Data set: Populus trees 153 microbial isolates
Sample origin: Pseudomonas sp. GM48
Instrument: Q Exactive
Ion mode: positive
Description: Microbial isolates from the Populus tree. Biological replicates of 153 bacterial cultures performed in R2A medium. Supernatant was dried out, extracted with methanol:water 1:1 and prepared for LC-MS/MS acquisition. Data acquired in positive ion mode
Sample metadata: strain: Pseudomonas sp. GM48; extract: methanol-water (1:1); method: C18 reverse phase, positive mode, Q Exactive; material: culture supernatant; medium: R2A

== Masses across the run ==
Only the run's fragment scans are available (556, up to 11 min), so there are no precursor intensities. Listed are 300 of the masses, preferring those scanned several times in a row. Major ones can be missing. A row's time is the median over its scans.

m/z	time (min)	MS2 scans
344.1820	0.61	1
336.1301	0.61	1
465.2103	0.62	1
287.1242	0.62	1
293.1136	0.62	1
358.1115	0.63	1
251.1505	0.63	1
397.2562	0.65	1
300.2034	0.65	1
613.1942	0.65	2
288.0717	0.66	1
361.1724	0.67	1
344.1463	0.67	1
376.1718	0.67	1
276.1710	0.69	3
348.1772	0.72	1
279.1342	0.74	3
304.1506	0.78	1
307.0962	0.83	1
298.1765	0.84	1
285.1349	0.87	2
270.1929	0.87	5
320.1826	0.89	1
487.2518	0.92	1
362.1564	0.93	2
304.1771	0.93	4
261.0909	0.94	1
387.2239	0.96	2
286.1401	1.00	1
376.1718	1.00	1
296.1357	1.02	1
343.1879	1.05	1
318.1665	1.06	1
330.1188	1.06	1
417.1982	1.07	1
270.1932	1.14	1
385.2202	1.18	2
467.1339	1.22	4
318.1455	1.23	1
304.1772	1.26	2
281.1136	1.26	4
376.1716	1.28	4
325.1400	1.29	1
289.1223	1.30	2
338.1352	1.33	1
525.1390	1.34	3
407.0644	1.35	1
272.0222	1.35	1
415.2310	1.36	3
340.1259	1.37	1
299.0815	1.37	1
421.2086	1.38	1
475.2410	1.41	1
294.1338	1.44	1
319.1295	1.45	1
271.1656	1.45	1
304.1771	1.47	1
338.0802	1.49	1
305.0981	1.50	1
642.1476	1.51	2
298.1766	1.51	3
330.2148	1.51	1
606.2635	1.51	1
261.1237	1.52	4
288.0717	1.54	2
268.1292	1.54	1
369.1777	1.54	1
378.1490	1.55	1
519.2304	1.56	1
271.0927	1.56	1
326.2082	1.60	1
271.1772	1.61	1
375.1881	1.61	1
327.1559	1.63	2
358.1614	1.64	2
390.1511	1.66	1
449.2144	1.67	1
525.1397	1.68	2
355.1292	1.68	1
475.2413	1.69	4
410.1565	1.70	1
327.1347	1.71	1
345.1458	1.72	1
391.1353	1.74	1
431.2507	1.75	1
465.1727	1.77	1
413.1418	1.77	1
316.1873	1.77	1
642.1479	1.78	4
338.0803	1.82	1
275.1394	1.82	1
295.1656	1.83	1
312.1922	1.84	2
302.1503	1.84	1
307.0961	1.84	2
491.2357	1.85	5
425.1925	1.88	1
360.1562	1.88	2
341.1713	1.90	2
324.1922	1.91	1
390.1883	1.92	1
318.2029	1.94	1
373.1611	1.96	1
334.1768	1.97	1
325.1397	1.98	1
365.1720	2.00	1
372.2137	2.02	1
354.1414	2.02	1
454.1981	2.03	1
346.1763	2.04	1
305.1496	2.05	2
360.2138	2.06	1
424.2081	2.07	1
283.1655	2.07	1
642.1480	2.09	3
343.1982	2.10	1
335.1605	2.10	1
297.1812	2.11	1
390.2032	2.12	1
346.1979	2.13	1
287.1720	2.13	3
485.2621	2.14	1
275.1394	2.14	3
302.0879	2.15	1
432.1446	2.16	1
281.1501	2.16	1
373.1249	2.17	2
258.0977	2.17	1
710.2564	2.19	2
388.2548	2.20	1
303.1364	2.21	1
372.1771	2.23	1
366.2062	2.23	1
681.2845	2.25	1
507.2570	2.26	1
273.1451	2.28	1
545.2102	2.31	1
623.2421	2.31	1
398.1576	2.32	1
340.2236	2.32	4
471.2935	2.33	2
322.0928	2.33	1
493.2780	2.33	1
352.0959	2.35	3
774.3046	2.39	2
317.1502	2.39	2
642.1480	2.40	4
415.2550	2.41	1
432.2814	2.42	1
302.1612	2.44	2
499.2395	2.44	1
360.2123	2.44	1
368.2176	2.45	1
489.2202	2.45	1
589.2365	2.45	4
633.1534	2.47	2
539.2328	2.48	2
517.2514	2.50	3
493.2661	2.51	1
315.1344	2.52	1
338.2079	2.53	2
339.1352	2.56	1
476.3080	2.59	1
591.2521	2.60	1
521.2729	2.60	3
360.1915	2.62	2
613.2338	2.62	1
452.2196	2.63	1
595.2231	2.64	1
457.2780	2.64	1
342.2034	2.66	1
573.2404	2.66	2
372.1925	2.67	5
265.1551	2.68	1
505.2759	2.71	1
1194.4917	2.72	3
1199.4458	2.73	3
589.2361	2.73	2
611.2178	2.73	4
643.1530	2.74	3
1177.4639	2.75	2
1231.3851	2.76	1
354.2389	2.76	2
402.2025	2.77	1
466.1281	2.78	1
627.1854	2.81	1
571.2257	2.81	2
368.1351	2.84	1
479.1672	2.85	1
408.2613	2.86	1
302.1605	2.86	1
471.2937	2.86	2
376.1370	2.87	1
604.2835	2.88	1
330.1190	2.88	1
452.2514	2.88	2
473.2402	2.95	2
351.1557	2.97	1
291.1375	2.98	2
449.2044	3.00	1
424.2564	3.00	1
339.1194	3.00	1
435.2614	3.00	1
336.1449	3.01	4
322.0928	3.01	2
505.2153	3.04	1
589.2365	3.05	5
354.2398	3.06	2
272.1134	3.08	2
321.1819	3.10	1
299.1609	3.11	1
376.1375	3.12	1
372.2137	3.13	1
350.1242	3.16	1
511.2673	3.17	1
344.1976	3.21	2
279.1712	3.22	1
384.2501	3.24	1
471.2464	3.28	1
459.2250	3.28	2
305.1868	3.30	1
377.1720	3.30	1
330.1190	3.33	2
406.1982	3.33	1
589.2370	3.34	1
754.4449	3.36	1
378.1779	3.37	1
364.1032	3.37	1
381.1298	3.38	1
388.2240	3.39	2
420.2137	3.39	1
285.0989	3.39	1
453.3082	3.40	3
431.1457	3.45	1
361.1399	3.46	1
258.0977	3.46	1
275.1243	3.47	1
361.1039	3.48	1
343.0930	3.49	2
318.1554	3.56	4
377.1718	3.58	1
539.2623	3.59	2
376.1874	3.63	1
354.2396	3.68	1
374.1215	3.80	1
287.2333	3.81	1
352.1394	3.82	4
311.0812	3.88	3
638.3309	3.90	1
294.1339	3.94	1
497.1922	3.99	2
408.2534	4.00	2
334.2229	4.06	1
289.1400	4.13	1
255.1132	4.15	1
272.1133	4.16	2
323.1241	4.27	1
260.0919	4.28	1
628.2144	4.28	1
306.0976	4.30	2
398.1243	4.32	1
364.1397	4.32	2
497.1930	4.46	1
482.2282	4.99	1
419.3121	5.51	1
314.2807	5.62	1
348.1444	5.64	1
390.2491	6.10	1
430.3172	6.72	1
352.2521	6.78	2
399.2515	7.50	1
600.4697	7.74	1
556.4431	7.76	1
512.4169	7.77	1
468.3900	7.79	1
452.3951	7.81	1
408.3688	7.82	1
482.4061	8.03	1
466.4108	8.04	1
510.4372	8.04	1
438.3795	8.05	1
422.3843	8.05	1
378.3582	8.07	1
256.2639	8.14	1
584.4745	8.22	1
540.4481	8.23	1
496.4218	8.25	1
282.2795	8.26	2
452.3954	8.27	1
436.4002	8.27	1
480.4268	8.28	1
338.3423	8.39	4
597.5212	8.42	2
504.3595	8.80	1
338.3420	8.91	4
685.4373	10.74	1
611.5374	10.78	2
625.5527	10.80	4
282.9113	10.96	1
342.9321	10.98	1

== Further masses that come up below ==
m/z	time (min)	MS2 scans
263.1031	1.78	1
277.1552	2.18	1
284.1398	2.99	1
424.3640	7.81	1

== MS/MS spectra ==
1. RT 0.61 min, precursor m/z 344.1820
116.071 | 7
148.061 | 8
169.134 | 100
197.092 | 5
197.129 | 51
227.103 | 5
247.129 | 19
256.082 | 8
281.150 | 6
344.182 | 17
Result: [M+H]+ of C15H25N3O6; a weak lead is Pro-Val-Glu, CC(C)C(NC(=O)C1CCCN1)C(=O)NC(CCC(=O)O)C(=O)O or something close to it.
Fragment ions: 344.182 precursor; 281.150 C14H21N2O4+ (CH5NO2 lost); 256.082 C11H14NO6+ (C4H12N2 lost); 247.129 C10H19N2O5+ (C5H7NO lost); 227.103 C10H15N2O4+; 197.129 C10H17N2O2+; 197.092 C9H13N2O3+; 169.134 C9H17N2O+; 148.061 C5H10NO4+; 116.071 C5H10NO2+

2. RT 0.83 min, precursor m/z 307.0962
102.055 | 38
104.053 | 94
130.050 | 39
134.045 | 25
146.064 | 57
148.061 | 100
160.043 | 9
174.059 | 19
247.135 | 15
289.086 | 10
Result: [M+H]+ of C11H18N2O6S; a weak lead is CSCCC(NC(=O)C(CC(=O)O)NC(C)=O)C(=O)O or something close to it. Likely class: Carboxylic acids and derivatives.
Fragment ions: 289.086 C11H17N2O5S+ (H2O lost); 174.059 C7H12NO2S+; 160.043 C6H10NO2S+; 148.061 C5H10NO4+; 146.064 C6H12NOS+; 134.045 C4H8NO4+; 130.050 C5H8NO3+; 104.053 C4H10NS+; 102.055 C4H8NO2+

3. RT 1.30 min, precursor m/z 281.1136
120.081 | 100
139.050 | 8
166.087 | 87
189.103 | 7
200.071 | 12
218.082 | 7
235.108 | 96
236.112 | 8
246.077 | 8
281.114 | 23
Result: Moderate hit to Asp-Phe, NC(CC(=O)O)C(O)=NC(Cc1ccccc1)C(=O)O; C13H16N2O5 as [M+H]+. The formula is firmer than the structure.
Fragment ions: 281.114 precursor; 246.077 C13H12NO4+ (H2O + NH3 lost); 235.108 C12H15N2O3+ (CH2O2 lost); 200.071 C12H10NO2+; 166.087 C9H12NO2+; 120.081 C8H10N+

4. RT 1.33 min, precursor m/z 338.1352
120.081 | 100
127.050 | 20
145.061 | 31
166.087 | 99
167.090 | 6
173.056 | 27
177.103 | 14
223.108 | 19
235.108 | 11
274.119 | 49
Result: [M+H]+ of C15H19N3O6; a weak lead is Asp-Gly-Phe, NC(CC(=O)O)C(=O)NCC(=O)NC(Cc1ccccc1)C(=O)O or something close to it.
Fragment ions: 274.119 C14H16N3O3+ (CH2O2 + H2O lost); 235.108 C12H15N2O3+; 223.108 C11H15N2O3+; 177.103 C10H13N2O+; 173.056 C6H9N2O4+; 166.087 C9H12NO2+; 145.061 C5H9N2O3+; 127.050 C5H7N2O2+; 120.081 C8H10N+

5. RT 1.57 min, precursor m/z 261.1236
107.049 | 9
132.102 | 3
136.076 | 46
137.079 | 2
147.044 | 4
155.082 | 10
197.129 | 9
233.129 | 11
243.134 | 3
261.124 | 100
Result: C14H16N2O3, [M+H]+: cyclo(tyrosyl-prolyl) or an isomer (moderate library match). C1CCN2C(=O)C(Cc3ccc(O)cc3)N=C(O)C12. (Organic acids and derivatives / Carboxylic acids and derivatives).
Fragment ions: 261.124 precursor; 233.129 C13H17N2O2+ (CO lost); 155.082 C7H11N2O2+; 147.044 C9H7O2+; 136.076 C8H10NO+; 107.049 C7H7O+

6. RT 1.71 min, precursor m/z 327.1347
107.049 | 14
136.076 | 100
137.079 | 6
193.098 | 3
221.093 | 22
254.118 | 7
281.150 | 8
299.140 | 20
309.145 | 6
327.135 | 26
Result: [M+H]+ of C18H18N2O4; a weak lead is O=C1NC(Cc2ccc(O)cc2)C(=O)NC1Cc1ccc(O)cc1 or something close to it.
Fragment ions: 327.135 precursor; 299.140 C17H19N2O3+ (CO lost); 254.118 C16H16NO2+ (C2H3NO2 lost); 221.093 C11H13N2O3+; 136.076 C8H10NO+; 107.049 C7H7O+

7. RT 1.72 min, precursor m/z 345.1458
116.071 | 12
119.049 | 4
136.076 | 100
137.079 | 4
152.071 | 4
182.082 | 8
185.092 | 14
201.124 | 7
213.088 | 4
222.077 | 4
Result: Formula C18H20N2O5, ion [M+H]+. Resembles Tyr-Tyr (NC(Cc1ccc(O)cc1)C(O)=NC(Cc1ccc(O)cc1)C(=O)O) but not peak for peak; possibly an isomer.
Fragment ions: 222.077 C11H12NO4+; 182.082 C9H12NO3+; 136.076 C8H10NO+; 119.049 C8H7O+

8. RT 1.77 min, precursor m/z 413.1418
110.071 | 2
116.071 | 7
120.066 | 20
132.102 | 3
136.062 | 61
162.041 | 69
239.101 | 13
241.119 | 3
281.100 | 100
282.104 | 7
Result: Level 3: C15H20N6O8 | [M+H]+ | N6-Threonylcarbamoyladenosine or isomer | CC(O)C(NC(=O)Nc1ncnc2c1ncn2C1OC(CO)C(O)C1O)C(=O)O. (Nucleosides, nucleotides, and analogues / Purine nucleosides).
Fragment ions: 281.100 C10H13N6O4+; 162.041 C6H4N5O+; 136.062 C5H6N5+; 120.066 C4H10NO3+

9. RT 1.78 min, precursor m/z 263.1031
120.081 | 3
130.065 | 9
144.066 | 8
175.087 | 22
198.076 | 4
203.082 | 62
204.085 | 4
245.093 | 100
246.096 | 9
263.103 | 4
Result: [M+H]+ of C13H14N2O4; a weak lead is O=C(O)CC1NC(=O)C(Cc2ccccc2)NC1=O or something close to it.
Fragment ions: 263.103 precursor; 245.093 C13H13N2O3+ (H2O lost); 203.082 C11H11N2O2+ (C2H4O2 lost); 175.087 C10H11N2O+ (C3H4O3 lost); 144.066 C6H10NO3+; 130.065 C9H8N+

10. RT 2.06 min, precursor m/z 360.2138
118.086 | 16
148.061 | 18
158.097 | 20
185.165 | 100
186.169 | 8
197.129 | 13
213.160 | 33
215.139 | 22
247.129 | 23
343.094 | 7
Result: [M+H]+ of C16H29N3O6; a weak lead is Ile-Val-Glu, CCC(C)C(N)C(=O)NC(C(=O)NC(CCC(=O)O)C(=O)O)C(C)C or something close to it.
Fragment ions: 247.129 C10H19N2O5+; 215.139 C10H19N2O3+; 213.160 C11H21N2O2+; 197.129 C10H17N2O2+; 185.165 C10H21N2O+; 158.097 C11H12N+; 148.061 C5H10NO4+; 118.086 C5H12NO2+

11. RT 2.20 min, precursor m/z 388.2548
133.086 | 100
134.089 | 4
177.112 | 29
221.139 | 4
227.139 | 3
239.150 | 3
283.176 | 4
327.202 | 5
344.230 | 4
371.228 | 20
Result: Octaethylene glycol, OCCOCCOCCOCCOCCOCCOCCOCCO; C16H34O9, [M+NH4]+. No standard was run. Likely class: Organooxygen compounds.
Fragment ions: 371.228 C16H35O9+ (NH3 lost); 327.202 C14H31O8+ (*OCCOCCOCCOCCOCCOCCOCCO); 283.176 C12H27O7+ (*OCCOCCOCCOCCOCCOCCO); 177.112 C8H17O4+ (*CCOCCOCCOCCO); 133.086 C6H13O3+ (*CCOCCOCCO)
Ranked candidates for C16H34O9 [M+NH4]+: Octaethylene glycol, OCCOCCOCCOCCOCCOCCOCCOCCO 0.90; none of these 0.10

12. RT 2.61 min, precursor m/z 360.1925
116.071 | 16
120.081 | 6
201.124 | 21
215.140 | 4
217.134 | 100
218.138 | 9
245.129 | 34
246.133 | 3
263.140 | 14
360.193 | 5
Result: [M+H]+ of C19H25N3O4; probably Pro-Phe-Pro, O=C(NC(Cc1ccccc1)C(=O)N1CCCC1C(=O)O)C1CCCN1 or a near isomer. Likely class: Polypeptides.
Fragment ions: 360.193 precursor; 263.140 C14H19N2O3+ (C5H7NO lost); 245.129 C14H17N2O2+; 217.134 C13H17N2O+; 215.140 C10H19N2O3+; 201.124 C9H17N2O3+; 120.081 C8H10N+; 116.071 C5H10NO2+

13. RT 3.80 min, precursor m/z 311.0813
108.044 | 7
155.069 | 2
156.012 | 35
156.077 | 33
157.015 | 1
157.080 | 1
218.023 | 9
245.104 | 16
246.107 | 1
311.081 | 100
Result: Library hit: Sulfadimethoxine; C12H14N4O4S; [M+H]+; COc1cc(NS(=O)(=O)c2ccc(N)cc2)nc(OC)n1.
Fragment ions: 311.081 precursor; 245.104 C12H13N4O2+ (H2O2S lost); 218.023 C6H8N3O4S+ (*S(=O)(=O)Nc1cc(OC)nc(OC)n1); 156.077 C6H10N3O2+ (*Nc1cc(OC)nc(OC)n1); 156.012 C6H6NO2S+ (*S(=O)(=O)c1ccc(N)cc1); 108.044 C6H6NO+

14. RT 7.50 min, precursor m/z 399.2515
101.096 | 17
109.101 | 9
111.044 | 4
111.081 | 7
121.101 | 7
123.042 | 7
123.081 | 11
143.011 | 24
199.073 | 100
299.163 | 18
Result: Likely Tri(butoxyethyl)phosphate, CCCCOCCOP(=O)(OCCOCCCC)OCCOCCCC (C18H39O7P, [M+H]+). Likely class: Organic phosphoric acids and derivatives.
Fragment ions: 299.163 C12H28O6P+ (*OP(=O)(OCCOCCCC)OCCOCCCC); 199.073 C6H16O5P+; 143.011 C2H8O5P+; 123.081 C8H11O+; 121.101 C9H13+; 111.081 C7H11O+; 111.044 C6H7O2+; 109.101 C8H13+; 101.096 C6H13O+ (*CCOCCCC)
Ranked candidates for C18H39O7P [M+H]+: Tri(butoxyethyl)phosphate, CCCCOCCOP(=O)(OCCOCCCC)OCCOCCCC 0.90; none of these 0.10

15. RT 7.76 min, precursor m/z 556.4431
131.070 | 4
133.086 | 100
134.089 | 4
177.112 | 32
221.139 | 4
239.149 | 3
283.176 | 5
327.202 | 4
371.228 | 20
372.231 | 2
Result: [M+NH4]+ of C28H58O9; a weak lead is Octaethylene glycol monododecyl ether, CCCCCCCCCCCCOCCOCCOCCOCCOCCOCCOCCOCCO or something close to it. Likely class: Organooxygen compounds.
Fragment ions: 371.228 C16H35O9+; 327.202 C14H31O8+; 283.176 C12H27O7+; 221.139 C10H21O5+; 177.112 C8H17O4+; 133.086 C6H13O3+

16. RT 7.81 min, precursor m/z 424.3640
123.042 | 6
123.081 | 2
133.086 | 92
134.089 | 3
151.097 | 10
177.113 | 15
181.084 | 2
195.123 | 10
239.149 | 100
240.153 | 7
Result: [M+NH4]+ of C22H46O6; probably Laureth-5, CCCCCCCCCCCCOCCOCCOCCOCCOCCO or a near isomer. Likely class: Organooxygen compounds.
Fragment ions: 239.149 C10H23O6+; 195.123 C8H19O5+; 151.097 C6H15O4+
Ranked candidates for C22H46O6 [M+NH4]+: Laureth-5, CCCCCCCCCCCCOCCOCCOCCOCCOCCO 0.44; CCCCCCCCCCC(C)OCCOCCOCCOCCOCCO 0.17; CCCCCCCCCC(CC)OCCOCCOCCOCCOCCO 0.04; CCCCCCCC(CCCC)OCCOCCOCCOCCOCCO 0.03; none of these 0.32

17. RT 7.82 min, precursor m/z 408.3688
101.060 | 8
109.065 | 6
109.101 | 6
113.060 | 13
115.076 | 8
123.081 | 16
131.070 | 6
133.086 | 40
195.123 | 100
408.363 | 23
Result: [M+NH4]+ of C22H46O5; a weak lead is 2-[2-[2-(2-tetradecoxyethoxy)ethoxy]ethoxy]ethanol, CCCCCCCCCCCCCCOCCOCCOCCOCCO or something close to it. Likely class: Organooxygen compounds.
Fragment ions: 195.123 C8H19O5+; 131.070 C6H11O3+; 123.081 C8H11O+; 115.076 C6H11O2+; 113.060 C6H9O2+; 109.101 C8H13+; 109.065 C7H9O+; 101.060 C5H9O2+

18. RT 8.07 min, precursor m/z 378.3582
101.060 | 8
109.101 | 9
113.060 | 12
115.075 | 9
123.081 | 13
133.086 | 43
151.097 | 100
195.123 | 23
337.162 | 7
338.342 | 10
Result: [M+NH4]+ of C21H44O4; a weak lead is 2-[2-(2-pentadecoxyethoxy)ethoxy]ethanol, CCCCCCCCCCCCCCCOCCOCCOCCO or something close to it.
Fragment ions: 151.097 C6H15O4+; 123.081 C8H11O+; 115.075 C6H11O2+; 113.060 C6H9O2+; 109.101 C8H13+; 101.060 C5H9O2+

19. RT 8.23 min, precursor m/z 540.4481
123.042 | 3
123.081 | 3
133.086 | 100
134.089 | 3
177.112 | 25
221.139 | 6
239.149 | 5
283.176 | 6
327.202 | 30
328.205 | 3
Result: [M+NH4]+ of C28H58O8; a weak lead is CCCCCCCCCCCCCCOCCOCCOCCOCCOCCOCCOCCO or something close to it. Likely class: Organooxygen compounds.
Fragment ions: 327.202 C14H31O8+; 283.176 C12H27O7+; 239.149 C10H23O6+

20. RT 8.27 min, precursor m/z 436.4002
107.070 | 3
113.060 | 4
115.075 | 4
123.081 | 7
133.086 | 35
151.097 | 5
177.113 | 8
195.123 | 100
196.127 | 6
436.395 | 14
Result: [M+NH4]+ of C24H50O5; a weak lead is 2-[2-[2-(2-hexadecoxyethoxy)ethoxy]ethoxy]ethanol, CCCCCCCCCCCCCCCCOCCOCCOCCOCCO or something close to it. Likely class: Organooxygen compounds.
Fragment ions: 195.123 C8H19O5+; 151.097 C6H15O4+; 123.081 C8H11O+; 113.060 C6H9O2+

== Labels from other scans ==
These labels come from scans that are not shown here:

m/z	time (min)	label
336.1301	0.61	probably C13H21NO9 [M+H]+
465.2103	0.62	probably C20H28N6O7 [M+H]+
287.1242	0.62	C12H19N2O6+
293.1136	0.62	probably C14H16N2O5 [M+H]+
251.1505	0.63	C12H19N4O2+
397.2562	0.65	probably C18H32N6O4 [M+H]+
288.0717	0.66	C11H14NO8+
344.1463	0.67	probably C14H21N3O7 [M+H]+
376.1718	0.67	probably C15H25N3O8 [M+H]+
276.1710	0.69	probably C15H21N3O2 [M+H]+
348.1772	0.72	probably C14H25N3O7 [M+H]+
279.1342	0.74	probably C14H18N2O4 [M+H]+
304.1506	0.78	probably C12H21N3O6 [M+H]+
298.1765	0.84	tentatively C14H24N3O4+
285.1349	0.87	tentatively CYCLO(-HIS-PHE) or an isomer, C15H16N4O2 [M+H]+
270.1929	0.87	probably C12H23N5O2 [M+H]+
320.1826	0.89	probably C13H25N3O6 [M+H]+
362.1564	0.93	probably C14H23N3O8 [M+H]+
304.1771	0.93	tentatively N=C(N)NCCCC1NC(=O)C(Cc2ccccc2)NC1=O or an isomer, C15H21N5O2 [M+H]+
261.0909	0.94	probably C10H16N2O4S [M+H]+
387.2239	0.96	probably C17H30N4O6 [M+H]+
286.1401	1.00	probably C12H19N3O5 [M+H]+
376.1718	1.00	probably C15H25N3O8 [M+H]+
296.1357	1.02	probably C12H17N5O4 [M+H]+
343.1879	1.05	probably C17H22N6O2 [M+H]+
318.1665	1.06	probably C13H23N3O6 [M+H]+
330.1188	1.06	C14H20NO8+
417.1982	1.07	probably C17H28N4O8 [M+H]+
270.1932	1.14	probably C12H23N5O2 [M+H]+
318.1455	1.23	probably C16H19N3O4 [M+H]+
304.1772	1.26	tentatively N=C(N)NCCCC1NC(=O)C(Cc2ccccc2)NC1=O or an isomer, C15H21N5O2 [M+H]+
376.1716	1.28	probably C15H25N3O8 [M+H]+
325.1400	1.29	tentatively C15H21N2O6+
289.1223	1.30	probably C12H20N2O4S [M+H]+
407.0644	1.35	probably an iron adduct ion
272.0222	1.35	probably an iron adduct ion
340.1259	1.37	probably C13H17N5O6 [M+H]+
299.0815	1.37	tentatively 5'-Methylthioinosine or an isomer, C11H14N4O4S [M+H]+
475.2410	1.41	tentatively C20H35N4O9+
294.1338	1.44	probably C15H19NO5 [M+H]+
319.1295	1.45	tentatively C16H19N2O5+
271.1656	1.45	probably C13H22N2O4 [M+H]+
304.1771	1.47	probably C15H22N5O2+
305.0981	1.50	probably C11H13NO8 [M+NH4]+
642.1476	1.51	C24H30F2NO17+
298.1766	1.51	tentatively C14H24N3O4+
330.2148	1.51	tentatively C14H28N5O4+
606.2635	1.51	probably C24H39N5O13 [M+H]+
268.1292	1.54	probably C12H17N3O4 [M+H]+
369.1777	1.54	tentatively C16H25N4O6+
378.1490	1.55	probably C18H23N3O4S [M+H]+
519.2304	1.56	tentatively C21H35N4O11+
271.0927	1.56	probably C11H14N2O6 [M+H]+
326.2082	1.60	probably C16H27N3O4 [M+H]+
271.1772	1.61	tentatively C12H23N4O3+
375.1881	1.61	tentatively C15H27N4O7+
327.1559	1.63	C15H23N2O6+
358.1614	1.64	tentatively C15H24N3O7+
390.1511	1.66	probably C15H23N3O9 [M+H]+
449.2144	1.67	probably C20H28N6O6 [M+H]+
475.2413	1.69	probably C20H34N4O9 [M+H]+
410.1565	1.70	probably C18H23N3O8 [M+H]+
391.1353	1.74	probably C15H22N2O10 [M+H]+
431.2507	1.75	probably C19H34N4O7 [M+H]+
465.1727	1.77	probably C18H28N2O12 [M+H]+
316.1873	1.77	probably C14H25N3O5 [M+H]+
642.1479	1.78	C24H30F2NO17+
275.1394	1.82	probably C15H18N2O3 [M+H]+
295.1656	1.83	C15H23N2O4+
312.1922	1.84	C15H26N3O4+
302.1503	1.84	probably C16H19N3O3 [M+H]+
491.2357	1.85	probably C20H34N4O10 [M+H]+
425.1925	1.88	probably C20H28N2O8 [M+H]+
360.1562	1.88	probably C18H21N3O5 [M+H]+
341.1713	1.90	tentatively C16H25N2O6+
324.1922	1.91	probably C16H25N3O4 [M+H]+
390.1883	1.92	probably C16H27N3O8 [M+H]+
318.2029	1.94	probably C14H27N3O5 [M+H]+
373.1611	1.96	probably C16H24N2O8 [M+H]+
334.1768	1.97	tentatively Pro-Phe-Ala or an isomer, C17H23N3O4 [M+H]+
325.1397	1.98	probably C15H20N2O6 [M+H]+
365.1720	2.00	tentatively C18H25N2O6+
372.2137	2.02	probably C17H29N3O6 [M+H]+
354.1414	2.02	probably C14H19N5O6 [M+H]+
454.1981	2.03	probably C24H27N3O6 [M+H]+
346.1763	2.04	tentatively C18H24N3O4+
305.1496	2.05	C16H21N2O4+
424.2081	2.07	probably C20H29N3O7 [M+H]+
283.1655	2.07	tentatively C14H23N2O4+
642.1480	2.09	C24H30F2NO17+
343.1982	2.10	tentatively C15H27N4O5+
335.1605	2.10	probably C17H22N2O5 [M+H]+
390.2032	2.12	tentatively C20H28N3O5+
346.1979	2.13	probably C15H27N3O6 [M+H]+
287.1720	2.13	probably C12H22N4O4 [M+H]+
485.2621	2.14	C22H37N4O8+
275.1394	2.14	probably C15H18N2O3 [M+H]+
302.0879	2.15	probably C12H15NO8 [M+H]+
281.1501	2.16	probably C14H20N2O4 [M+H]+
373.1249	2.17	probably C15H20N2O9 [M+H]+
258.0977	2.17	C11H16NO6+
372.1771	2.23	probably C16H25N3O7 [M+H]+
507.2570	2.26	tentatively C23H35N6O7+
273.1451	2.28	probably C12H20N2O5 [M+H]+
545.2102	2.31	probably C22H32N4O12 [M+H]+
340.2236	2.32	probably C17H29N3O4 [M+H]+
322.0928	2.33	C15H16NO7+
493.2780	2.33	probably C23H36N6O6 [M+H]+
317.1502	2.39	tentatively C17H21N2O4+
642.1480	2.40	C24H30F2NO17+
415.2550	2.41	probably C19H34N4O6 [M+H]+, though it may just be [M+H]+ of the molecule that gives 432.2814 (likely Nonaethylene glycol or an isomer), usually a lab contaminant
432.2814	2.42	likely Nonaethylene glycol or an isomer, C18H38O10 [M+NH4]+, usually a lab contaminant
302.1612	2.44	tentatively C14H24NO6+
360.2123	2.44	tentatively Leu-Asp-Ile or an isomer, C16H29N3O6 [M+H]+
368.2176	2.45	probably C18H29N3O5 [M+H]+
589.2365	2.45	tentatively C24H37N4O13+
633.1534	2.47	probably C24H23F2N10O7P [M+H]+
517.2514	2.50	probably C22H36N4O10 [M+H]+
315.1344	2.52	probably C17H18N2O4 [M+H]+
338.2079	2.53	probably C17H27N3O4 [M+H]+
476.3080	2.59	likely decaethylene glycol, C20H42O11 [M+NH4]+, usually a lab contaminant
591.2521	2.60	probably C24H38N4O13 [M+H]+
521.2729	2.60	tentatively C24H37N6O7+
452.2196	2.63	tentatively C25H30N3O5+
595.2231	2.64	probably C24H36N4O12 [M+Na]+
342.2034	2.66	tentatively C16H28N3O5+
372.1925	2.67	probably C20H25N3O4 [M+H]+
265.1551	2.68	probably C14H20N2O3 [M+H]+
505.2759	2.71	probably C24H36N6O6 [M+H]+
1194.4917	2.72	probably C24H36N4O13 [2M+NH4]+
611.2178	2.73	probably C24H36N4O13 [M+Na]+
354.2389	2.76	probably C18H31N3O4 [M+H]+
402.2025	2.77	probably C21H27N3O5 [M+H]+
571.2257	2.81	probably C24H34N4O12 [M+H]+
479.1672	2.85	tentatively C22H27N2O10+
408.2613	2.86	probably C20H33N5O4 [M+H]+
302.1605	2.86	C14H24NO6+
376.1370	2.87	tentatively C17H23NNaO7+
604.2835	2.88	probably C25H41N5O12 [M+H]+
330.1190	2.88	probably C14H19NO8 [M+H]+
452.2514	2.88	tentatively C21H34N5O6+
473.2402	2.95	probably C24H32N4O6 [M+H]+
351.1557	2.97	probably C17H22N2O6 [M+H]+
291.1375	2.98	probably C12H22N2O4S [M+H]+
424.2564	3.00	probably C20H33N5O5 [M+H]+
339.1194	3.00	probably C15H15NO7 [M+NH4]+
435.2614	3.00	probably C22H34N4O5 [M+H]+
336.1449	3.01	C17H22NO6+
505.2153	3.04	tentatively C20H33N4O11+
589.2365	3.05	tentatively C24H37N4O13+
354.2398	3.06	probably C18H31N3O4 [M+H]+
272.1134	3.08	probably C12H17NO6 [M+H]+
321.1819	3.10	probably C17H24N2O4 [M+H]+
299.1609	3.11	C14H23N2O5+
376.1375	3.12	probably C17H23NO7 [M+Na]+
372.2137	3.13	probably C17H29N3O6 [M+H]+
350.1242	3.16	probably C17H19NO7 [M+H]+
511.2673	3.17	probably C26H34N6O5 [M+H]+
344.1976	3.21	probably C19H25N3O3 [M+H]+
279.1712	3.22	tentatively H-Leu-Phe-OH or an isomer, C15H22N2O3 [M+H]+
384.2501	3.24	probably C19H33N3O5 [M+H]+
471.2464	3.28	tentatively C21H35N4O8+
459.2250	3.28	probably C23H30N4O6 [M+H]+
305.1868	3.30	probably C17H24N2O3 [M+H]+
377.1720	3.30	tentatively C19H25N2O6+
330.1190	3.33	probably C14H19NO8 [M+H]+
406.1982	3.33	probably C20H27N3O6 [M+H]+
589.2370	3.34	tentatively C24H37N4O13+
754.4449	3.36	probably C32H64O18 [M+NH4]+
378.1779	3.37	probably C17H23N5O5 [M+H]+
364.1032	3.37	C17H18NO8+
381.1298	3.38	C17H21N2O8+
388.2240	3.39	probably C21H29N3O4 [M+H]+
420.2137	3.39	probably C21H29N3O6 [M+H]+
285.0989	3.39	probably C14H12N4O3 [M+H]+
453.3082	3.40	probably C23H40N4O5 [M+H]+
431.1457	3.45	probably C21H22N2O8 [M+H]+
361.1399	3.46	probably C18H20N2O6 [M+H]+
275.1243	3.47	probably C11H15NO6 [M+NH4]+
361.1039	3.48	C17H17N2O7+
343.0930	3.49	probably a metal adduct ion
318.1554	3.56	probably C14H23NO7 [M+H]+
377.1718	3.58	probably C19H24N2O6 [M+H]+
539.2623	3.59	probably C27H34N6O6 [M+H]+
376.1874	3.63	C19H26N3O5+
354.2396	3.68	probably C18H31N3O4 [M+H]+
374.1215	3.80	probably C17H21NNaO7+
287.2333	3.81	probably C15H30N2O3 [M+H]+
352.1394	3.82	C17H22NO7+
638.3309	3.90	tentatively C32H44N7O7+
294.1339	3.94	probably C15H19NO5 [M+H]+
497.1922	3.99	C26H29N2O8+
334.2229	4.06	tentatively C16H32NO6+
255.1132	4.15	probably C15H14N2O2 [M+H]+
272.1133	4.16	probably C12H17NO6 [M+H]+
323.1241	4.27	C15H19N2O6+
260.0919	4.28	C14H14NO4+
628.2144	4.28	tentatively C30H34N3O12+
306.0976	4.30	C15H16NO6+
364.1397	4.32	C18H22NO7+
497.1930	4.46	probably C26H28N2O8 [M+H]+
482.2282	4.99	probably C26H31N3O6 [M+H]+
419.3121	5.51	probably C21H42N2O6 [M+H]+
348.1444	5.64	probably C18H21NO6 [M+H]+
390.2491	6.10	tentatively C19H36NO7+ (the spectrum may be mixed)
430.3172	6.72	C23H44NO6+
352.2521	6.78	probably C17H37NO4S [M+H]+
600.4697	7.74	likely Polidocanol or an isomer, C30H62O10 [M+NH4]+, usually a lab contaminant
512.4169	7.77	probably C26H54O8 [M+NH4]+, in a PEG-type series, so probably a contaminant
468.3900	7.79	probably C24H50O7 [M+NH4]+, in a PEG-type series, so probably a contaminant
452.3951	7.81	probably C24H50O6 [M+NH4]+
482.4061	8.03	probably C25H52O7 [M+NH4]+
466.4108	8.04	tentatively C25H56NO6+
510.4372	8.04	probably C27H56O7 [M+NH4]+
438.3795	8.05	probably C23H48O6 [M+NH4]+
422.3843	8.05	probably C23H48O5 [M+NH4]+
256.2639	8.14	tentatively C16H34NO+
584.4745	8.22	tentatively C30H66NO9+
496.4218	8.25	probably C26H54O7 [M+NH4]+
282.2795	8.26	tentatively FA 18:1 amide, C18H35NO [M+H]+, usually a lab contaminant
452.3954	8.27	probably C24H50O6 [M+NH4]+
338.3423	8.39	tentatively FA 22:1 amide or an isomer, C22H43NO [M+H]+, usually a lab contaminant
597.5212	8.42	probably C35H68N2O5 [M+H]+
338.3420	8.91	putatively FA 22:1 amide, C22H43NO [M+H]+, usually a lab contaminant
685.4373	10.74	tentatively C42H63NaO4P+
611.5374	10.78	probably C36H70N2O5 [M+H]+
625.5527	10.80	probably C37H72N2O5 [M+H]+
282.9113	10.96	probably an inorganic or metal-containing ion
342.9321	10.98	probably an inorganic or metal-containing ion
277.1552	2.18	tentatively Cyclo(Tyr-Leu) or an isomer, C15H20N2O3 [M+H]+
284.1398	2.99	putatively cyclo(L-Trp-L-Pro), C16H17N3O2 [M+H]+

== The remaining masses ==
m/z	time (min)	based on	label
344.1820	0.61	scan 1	tentatively Pro-Val-Glu or an isomer, C15H25N3O6 [M+H]+
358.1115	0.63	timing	probably [M+Na]+ of the molecule that gives 336.1301 (C13H21NO9)
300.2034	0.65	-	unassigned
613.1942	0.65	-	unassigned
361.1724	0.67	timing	probably [M+NH4]+ of the molecule that gives 344.1463 (C14H21N3O7)
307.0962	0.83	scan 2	tentatively CSCCC(NC(=O)C(CC(=O)O)NC(C)=O)C(=O)O or an isomer, C11H18N2O6S [M+H]+
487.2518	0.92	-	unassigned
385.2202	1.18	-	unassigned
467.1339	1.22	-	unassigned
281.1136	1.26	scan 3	tentatively Asp-Phe or an isomer, C13H16N2O5 [M+H]+
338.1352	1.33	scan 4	tentatively Asp-Gly-Phe or an isomer, C15H19N3O6 [M+H]+
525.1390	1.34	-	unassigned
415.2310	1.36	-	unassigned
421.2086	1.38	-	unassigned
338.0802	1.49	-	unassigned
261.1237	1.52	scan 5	tentatively cyclo(tyrosyl-prolyl) or an isomer, C14H16N2O3 [M+H]+
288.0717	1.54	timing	probably [M+H]+ of the molecule that gives 305.0981 (C11H13NO8)
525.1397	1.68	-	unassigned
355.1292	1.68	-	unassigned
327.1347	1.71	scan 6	tentatively O=C1NC(Cc2ccc(O)cc2)C(=O)NC1Cc1ccc(O)cc1 or an isomer, C18H18N2O4 [M+H]+
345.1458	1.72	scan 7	tentatively Tyr-Tyr or an isomer, C18H20N2O5 [M+H]+
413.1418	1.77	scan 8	tentatively N6-Threonylcarbamoyladenosine or an isomer, C15H20N6O8 [M+H]+
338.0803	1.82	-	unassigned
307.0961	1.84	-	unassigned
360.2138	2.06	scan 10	tentatively Ile-Val-Glu or an isomer, C16H29N3O6 [M+H]+
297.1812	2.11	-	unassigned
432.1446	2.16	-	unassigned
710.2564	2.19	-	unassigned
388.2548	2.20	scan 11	Octaethylene glycol, C16H34O9 [M+NH4]+, usually a lab contaminant
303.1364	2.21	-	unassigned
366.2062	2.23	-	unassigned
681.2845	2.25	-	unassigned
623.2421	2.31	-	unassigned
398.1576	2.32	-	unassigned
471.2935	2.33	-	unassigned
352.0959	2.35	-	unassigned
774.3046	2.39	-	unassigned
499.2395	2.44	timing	probably [M+H-H2O]+ of the molecule that gives 517.2514 (C22H36N4O10)
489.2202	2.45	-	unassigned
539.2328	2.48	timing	probably [M+Na]+ of the molecule that gives 517.2514 (C22H36N4O10)
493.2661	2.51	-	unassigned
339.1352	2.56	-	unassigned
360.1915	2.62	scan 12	likely Pro-Phe-Pro or an isomer, C19H25N3O4 [M+H]+
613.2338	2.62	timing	probably [M+Na]+ of the molecule that gives 591.2521 (C24H38N4O13)
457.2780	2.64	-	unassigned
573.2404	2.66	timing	probably [M+H-H2O]+ of the molecule that gives 591.2521 (C24H38N4O13)
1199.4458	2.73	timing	probably [2M+Na]+ of the molecule that gives 611.2178 (C24H36N4O13)
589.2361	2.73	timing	probably [M+H]+ of the molecule that gives 611.2178 (C24H36N4O13)
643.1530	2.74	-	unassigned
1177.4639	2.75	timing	probably [2M+H]+ of the molecule that gives 611.2178 (C24H36N4O13)
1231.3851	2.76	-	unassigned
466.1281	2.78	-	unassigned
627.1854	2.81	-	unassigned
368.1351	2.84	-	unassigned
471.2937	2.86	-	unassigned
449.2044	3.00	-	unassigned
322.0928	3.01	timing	probably [M+H]+ of the molecule that gives 339.1194 (C15H15NO7)
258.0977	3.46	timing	probably [M+H]+ of the molecule that gives 275.1243 (C11H15NO6)
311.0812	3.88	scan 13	putatively Sulfadimethoxine, C12H14N4O4S [M+H]+, often an added standard
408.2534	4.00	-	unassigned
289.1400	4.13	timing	probably [M+NH4]+ of the molecule that gives 272.1133 (C12H17NO6)
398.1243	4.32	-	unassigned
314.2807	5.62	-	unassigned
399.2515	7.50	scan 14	likely Tri(butoxyethyl)phosphate, C18H39O7P [M+H]+, usually a lab contaminant
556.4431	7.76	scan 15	tentatively Octaethylene glycol monododecyl ether or an isomer, C28H58O9 [M+NH4]+, usually a lab contaminant
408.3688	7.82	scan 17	tentatively 2-[2-[2-(2-tetradecoxyethoxy)ethoxy]ethoxy]ethanol or an isomer, C22H46O5 [M+NH4]+, usually a lab contaminant
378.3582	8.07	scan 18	tentatively 2-[2-(2-pentadecoxyethoxy)ethoxy]ethanol or an isomer, C21H44O4 [M+NH4]+, usually a lab contaminant
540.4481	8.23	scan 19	tentatively CCCCCCCCCCCCCCOCCOCCOCCOCCOCCOCCOCCO or an isomer, C28H58O8 [M+NH4]+, usually a lab contaminant
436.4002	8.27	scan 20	tentatively 2-[2-[2-(2-hexadecoxyethoxy)ethoxy]ethoxy]ethanol or an isomer, C24H50O5 [M+NH4]+, usually a lab contaminant
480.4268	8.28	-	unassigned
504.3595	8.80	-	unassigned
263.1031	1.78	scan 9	tentatively O=C(O)CC1NC(=O)C(Cc2ccccc2)NC1=O or an isomer, C13H14N2O4 [M+H]+
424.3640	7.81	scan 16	likely Laureth-5 or an isomer, C22H46O6 [M+NH4]+, usually a lab contaminant

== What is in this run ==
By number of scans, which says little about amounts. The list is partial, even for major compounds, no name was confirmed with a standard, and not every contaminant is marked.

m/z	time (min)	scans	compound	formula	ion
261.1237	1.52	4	tentatively cyclo(tyrosyl-prolyl) or an isomer	C14H16N2O3	[M+H]+
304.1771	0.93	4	tentatively N=C(N)NCCCC1NC(=O)C(Cc2ccccc2)NC1=O or an isomer	C15H21N5O2	[M+H]+
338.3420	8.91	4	putatively FA 22:1 amide, usually a lab contaminant	C22H43NO	[M+H]+
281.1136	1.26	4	tentatively Asp-Phe or an isomer	C13H16N2O5	[M+H]+
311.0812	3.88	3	putatively Sulfadimethoxine, often an added standard	C12H14N4O4S	[M+H]+
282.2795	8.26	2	tentatively FA 18:1 amide, usually a lab contaminant	C18H35NO	[M+H]+
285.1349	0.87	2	tentatively CYCLO(-HIS-PHE) or an isomer	C15H16N4O2	[M+H]+
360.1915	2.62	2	likely Pro-Phe-Pro or an isomer	C19H25N3O4	[M+H]+
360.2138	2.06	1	tentatively Ile-Val-Glu or an isomer	C16H29N3O6	[M+H]+
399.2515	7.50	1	likely Tri(butoxyethyl)phosphate, usually a lab contaminant	C18H39O7P	[M+H]+
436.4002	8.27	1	tentatively 2-[2-[2-(2-hexadecoxyethoxy)ethoxy]ethoxy]ethanol or an isomer, usually a lab contaminant	C24H50O5	[M+NH4]+
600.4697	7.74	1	likely Polidocanol or an isomer, usually a lab contaminant	C30H62O10	[M+NH4]+
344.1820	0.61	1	tentatively Pro-Val-Glu or an isomer	C15H25N3O6	[M+H]+
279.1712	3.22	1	tentatively H-Leu-Phe-OH or an isomer	C15H22N2O3	[M+H]+
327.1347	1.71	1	tentatively O=C1NC(Cc2ccc(O)cc2)C(=O)NC1Cc1ccc(O)cc1 or an isomer	C18H18N2O4	[M+H]+
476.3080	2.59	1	likely decaethylene glycol, usually a lab contaminant	C20H42O11	[M+NH4]+
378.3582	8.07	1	tentatively 2-[2-(2-pentadecoxyethoxy)ethoxy]ethanol or an isomer, usually a lab contaminant	C21H44O4	[M+NH4]+
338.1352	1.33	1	tentatively Asp-Gly-Phe or an isomer	C15H19N3O6	[M+H]+
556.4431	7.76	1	tentatively Octaethylene glycol monododecyl ether or an isomer, usually a lab contaminant	C28H58O9	[M+NH4]+
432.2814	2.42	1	likely Nonaethylene glycol or an isomer, usually a lab contaminant	C18H38O10	[M+NH4]+
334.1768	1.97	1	tentatively Pro-Phe-Ala or an isomer	C17H23N3O4	[M+H]+
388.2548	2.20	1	Octaethylene glycol, usually a lab contaminant	C16H34O9	[M+NH4]+
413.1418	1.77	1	tentatively N6-Threonylcarbamoyladenosine or an isomer	C15H20N6O8	[M+H]+
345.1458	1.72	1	tentatively Tyr-Tyr or an isomer	C18H20N2O5	[M+H]+
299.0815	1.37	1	tentatively 5'-Methylthioinosine or an isomer	C11H14N4O4S	[M+H]+
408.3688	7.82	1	tentatively 2-[2-[2-(2-tetradecoxyethoxy)ethoxy]ethoxy]ethanol or an isomer, usually a lab contaminant	C22H46O5	[M+NH4]+
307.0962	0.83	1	tentatively CSCCC(NC(=O)C(CC(=O)O)NC(C)=O)C(=O)O or an isomer	C11H18N2O6S	[M+H]+
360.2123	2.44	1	tentatively Leu-Asp-Ile or an isomer	C16H29N3O6	[M+H]+
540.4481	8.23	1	tentatively CCCCCCCCCCCCCCOCCOCCOCCOCCOCCOCCOCCO or an isomer, usually a lab contaminant	C28H58O8	[M+NH4]+
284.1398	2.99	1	putatively cyclo(L-Trp-L-Pro)	C16H17N3O2	[M+H]+
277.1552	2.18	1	tentatively Cyclo(Tyr-Leu) or an isomer	C15H20N2O3	[M+H]+
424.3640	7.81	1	likely Laureth-5 or an isomer, usually a lab contaminant	C22H46O6	[M+NH4]+
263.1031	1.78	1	tentatively O=C(O)CC1NC(=O)C(Cc2ccccc2)NC1=O or an isomer	C13H14N2O4	[M+H]+